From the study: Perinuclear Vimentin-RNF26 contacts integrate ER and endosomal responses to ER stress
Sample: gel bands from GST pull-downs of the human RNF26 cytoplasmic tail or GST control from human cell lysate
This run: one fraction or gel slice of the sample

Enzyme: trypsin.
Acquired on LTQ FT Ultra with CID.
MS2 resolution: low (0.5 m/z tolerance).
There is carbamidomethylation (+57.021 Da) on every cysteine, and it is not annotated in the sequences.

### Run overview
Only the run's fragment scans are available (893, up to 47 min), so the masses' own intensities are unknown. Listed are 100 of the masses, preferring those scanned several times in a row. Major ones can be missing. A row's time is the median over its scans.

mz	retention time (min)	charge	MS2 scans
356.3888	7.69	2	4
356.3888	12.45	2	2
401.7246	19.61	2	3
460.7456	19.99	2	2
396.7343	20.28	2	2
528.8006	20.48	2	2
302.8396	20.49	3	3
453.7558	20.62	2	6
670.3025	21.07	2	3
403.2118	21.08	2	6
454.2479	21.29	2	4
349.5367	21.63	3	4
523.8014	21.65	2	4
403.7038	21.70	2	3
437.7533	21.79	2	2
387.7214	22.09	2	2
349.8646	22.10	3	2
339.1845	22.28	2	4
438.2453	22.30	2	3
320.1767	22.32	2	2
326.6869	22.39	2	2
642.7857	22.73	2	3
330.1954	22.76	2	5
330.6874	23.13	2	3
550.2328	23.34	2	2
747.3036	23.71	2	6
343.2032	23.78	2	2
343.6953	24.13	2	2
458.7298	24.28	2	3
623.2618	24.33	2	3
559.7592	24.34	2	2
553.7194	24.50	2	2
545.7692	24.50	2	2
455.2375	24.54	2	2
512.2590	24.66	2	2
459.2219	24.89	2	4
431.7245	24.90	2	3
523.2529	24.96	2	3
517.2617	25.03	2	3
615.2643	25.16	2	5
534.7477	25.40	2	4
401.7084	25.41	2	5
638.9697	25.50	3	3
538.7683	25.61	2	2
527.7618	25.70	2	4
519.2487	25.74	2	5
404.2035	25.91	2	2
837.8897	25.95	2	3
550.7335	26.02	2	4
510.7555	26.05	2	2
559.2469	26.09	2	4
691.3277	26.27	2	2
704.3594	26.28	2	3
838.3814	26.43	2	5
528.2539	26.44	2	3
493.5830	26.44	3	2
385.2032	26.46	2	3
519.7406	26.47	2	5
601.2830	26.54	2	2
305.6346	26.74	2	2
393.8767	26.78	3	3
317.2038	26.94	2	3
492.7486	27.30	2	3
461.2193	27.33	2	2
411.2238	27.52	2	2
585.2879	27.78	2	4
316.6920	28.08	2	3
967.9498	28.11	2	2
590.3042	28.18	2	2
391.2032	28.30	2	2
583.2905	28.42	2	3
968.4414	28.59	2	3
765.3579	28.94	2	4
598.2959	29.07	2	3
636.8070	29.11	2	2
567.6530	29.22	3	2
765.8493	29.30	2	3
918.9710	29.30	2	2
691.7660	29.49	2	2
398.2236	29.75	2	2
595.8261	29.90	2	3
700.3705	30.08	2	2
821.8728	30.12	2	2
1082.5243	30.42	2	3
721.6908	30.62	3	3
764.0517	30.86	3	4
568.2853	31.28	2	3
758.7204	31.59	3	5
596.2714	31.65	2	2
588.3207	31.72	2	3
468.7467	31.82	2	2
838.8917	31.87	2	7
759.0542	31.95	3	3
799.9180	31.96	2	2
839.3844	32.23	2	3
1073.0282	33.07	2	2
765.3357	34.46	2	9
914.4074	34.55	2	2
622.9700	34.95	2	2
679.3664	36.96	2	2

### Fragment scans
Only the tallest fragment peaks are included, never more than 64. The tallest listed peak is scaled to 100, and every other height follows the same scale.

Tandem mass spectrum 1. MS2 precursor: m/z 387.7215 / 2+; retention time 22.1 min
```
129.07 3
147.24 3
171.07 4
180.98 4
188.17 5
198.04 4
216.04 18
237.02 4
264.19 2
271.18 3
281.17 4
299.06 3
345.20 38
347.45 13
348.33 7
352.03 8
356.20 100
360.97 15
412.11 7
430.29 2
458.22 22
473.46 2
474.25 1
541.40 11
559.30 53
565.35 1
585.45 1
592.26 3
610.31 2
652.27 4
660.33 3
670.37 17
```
Annotated peaks:
345.20 → y3 +PTK
458.22 → y4 +I
559.30 → y5 +T
660.33 → y6 +T
216.04 → b2 +NT
430.29 → b4 +TI
129.07 → y1-H2O
198.04 → b2-H2O
299.06 → b3-H2O
412.11 → b4-H2O
610.31 → b6-H2O
188.17 → a2
Hits:
#1 NTTIPTK, 99%

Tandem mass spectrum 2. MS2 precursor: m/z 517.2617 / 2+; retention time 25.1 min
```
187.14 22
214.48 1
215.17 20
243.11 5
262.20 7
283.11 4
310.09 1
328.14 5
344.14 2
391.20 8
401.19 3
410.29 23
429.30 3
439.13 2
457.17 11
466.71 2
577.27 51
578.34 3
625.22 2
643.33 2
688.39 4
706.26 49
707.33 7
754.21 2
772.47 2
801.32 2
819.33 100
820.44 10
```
Annotated peaks:
262.20 → y2 +SR
391.20 → y3 +E
577.27 → y5 +GE
706.26 → y6 +E
819.33 → y7 +L
410.29 → y7++
466.71 → y8++ +L
215.17 → b2 +TL
328.14 → b3 +L
457.17 → b4 +E
643.33 → b6 +GE
772.47 → b7 +E
688.39 → y6-H2O
401.19 → y7-H2O++
439.13 → b4-H2O
187.14 → a2
429.30 → a4
578.34 → y5 M+1
707.33 → y6 M+1
820.44 → y7 M+1
Hits:
#1 TLLEGEESR, 99%
Source protein: Keratin, type II cytoskeletal 1 (KRT1, P04264) (or a close relative), a common contaminant

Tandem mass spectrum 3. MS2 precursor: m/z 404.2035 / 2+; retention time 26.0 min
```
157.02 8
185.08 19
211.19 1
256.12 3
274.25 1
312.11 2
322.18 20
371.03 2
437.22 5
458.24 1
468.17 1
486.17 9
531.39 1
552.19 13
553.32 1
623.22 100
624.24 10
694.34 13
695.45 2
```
Annotated peaks:
322.18 → y2 +FR
437.22 → y3 +D
552.19 → y4 +D
623.22 → y5 +A
694.34 → y6 +A
185.08 → b2 +LA
256.12 → b3 +A
486.17 → b5 +DD
468.17 → b5-H2O
157.02 → y1-H2O or a2
553.32 → y4 M+1
624.24 → y5 M+1
695.45 → y6 M+1
Hits:
#1 LAADDFR, 98%
Source protein: Keratin, type I cytoskeletal 10 (KRT10, P13645) (or a close relative), a common contaminant

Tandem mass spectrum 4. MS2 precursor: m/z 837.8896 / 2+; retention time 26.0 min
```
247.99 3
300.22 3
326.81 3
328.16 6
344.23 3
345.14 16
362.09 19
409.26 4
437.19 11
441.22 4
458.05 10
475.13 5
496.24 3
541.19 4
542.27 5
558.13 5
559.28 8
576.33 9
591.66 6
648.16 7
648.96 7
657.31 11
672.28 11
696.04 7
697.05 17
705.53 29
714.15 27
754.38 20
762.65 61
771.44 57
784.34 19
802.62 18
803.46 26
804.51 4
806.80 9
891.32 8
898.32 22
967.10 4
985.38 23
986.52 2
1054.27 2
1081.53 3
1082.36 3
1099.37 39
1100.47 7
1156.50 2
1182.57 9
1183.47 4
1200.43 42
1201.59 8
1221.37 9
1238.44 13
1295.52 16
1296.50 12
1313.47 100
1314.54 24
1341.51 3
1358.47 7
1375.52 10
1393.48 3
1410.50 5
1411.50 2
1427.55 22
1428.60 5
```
Annotated peaks:
247.99 → y2 +ND
362.09 → y3 +N
475.13 → y4 +L
576.33 → y5 +T
891.32 → y8 +NSN
1054.27 → y9 +Y
1238.44 → y11 +PS
1375.52 → y12 +H
300.22 → b3 +SIV
437.19 → b4 +H
784.34 → b7 +PSY
898.32 → b8 +N
985.38 → b9 +S
1099.37 → b10 +N
1200.43 → b11 +T
1313.47 → b12 +L
657.31 → b12++
1427.55 → b13 +N
771.44 → b14++ +N
458.05 → y4-NH3
558.13 → y5-H2O
559.28 → y5-NH3
672.28 → y6-H2O
1221.37 → y11-NH3
1358.47 → y12-NH3
1081.53 → b10-H2O
1295.52 → b12-H2O
1410.50 → b13-NH3
409.26 → a4
986.52 → b9 M+1
1100.47 → b10 M+1
1201.59 → b11 M+1
1314.54 → b12 M+1
1411.50 → b13-NH3 M+1
1428.60 → b13 M+1
Hits:
#1 SIVHPSYNSNTLNND, 99%
Source protein: Serine protease 1 (PRSS1, P00760, Bos taurus), a common contaminant

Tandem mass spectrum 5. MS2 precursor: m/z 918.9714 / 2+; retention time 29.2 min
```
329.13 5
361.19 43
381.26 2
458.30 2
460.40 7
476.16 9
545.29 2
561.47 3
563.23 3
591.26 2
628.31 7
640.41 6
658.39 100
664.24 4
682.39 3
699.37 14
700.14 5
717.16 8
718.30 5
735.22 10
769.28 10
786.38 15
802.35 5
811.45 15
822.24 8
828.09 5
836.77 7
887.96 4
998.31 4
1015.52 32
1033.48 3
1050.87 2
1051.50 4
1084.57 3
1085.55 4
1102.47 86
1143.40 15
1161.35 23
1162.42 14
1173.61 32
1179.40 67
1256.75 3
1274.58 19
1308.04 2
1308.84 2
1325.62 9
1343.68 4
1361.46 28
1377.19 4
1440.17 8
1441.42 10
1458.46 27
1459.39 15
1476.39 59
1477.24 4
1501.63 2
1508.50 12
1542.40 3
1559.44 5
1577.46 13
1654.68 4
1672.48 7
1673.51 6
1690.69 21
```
Annotated peaks:
361.19 → y3 +TIK
460.40 → y4 +V
561.47 → y5 +T
658.39 → y6 +P
786.38 → y7 +Q
1015.52 → y9 +DN
1102.47 → y10 +S
1173.61 → y11 +A
1274.58 → y12 +T
1361.46 → y13 +S
1508.50 → y14 +F
811.45 → y15++ +I
329.13 → b3 +SQI
476.16 → b4 +F
563.23 → b5 +S
664.24 → b6 +T
735.22 → b7 +A
822.24 → b8 +S
1051.50 → b10 +DN
1179.40 → b11 +Q
1476.39 → b14 +PTV
1577.46 → b15 +T
1690.69 → b16 +I
640.41 → y6-H2O
769.28 → y7-NH3
998.31 → y9-NH3
1084.57 → y10-H2O
1085.55 → y10-NH3
1256.75 → y12-H2O
1343.68 → y13-H2O
458.30 → b4-H2O
545.29 → b5-H2O
717.16 → b7-H2O
1033.48 → b10-H2O
1161.35 → b11-H2O
1458.46 → b14-H2O
1459.39 → b14-H2O M+1
1477.24 → b14 M+1
Hits:
#1 SQIFSTASDNQPTVTIK, 99%
Source protein: Endoplasmic reticulum chaperone BiP (HSPA5, P11021)

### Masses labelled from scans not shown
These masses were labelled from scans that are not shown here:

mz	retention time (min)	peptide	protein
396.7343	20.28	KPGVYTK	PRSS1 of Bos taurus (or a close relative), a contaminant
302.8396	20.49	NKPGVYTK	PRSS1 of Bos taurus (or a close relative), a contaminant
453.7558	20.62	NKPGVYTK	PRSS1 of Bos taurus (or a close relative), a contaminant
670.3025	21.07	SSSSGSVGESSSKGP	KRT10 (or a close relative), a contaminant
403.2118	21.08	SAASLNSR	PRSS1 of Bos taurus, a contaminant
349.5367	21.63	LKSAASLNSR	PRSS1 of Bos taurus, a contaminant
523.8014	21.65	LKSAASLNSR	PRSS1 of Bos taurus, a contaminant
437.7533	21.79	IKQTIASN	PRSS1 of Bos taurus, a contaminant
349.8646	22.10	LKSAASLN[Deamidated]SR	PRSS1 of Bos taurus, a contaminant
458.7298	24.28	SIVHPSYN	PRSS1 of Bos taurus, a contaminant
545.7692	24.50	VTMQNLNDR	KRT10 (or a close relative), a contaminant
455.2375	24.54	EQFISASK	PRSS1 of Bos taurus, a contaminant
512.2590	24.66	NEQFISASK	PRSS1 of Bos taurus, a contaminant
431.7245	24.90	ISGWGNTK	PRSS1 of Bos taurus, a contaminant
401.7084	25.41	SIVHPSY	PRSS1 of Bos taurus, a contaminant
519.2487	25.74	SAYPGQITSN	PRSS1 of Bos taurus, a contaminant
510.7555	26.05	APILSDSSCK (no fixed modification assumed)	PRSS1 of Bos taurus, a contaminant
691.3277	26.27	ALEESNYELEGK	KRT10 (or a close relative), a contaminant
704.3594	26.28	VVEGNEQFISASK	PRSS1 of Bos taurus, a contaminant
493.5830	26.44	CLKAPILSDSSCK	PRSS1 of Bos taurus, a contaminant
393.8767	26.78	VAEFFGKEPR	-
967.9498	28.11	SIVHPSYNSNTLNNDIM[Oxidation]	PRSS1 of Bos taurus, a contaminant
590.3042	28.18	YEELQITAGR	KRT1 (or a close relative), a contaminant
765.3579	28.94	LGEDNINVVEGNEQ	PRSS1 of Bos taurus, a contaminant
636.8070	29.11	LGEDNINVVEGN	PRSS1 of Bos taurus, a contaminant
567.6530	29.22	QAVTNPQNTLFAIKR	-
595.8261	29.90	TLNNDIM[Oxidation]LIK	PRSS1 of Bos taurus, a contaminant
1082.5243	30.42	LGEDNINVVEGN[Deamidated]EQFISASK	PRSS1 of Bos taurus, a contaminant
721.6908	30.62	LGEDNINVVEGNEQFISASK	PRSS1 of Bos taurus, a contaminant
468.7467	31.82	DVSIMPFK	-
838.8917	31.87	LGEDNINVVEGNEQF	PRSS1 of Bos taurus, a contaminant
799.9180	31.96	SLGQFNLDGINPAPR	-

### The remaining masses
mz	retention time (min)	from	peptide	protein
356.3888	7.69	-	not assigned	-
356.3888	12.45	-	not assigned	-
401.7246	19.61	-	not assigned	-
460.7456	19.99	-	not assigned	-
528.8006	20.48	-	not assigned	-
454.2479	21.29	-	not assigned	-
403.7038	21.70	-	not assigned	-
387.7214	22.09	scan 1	NTTIPTK	-
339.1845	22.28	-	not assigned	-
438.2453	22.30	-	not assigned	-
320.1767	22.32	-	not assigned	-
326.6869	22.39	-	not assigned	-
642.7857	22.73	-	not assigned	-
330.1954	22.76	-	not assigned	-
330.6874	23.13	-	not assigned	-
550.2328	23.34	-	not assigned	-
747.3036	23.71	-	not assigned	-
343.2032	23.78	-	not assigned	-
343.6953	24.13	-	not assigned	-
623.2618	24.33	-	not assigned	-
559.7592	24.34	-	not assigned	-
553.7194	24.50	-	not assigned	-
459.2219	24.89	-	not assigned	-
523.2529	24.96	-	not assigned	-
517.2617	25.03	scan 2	TLLEGEESR	KRT1 (or a close relative), a contaminant
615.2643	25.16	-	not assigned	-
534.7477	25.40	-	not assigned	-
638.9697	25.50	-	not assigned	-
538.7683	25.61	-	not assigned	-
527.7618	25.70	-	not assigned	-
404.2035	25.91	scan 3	LAADDFR	KRT10 (or a close relative), a contaminant
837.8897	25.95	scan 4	SIVHPSYNSNTLNND	PRSS1 of Bos taurus, a contaminant
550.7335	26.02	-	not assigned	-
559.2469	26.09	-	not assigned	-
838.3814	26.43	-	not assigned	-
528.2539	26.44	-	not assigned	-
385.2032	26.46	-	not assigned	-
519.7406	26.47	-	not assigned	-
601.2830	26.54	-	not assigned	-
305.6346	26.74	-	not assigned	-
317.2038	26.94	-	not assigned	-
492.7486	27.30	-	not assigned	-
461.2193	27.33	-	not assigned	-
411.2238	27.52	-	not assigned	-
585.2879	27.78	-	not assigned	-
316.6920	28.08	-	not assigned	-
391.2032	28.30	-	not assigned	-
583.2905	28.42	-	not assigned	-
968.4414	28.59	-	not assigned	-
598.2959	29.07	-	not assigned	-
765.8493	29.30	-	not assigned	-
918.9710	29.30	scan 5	SQIFSTASDNQPTVTIK	HSPA5
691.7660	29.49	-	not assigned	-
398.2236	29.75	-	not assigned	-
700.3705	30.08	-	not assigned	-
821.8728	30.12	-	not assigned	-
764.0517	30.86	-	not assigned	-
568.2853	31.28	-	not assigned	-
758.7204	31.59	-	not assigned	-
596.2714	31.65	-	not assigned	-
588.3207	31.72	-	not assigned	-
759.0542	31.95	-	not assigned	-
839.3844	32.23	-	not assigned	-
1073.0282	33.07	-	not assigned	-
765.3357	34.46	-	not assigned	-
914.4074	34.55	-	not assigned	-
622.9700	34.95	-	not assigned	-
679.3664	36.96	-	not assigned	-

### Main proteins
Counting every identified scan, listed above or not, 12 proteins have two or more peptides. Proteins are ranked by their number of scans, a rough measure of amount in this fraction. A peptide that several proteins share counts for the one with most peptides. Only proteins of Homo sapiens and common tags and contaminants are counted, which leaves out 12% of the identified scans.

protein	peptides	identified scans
Serine protease 1 (PRSS1, P00760, Bos taurus), a common contaminant	48	148
Keratin, type II cytoskeletal 1 (KRT1, P04264), a common contaminant	20	31
Endoplasmic reticulum chaperone BiP (HSPA5, P11021)	20	24
Keratin, type I cytoskeletal 10 (KRT10, P13645), a common contaminant	15	24
Glutathione S-transferase class-mu 26 kDa isozyme (P08515, Schistosoma japonicum)	9	16
Keratin, type II cytoskeletal 2 epidermal (KRT2, P35908), a common contaminant	10	11
Keratin, type I cytoskeletal 9 (KRT9, P35527), a common contaminant	9	10
Elongation factor 1-gamma (EEF1G, P26641)	4	4
Glutathione S-transferase P (GSTP1, P09211)	3	3
Keratinocyte proline-rich protein (KPRP, Q5T749), a common contaminant	2	3
Stress-70 protein, mitochondrial (HSPA9, P38646)	2	2
GMP synthase [glutamine-hydrolyzing] (GMPS, P49915)	2	2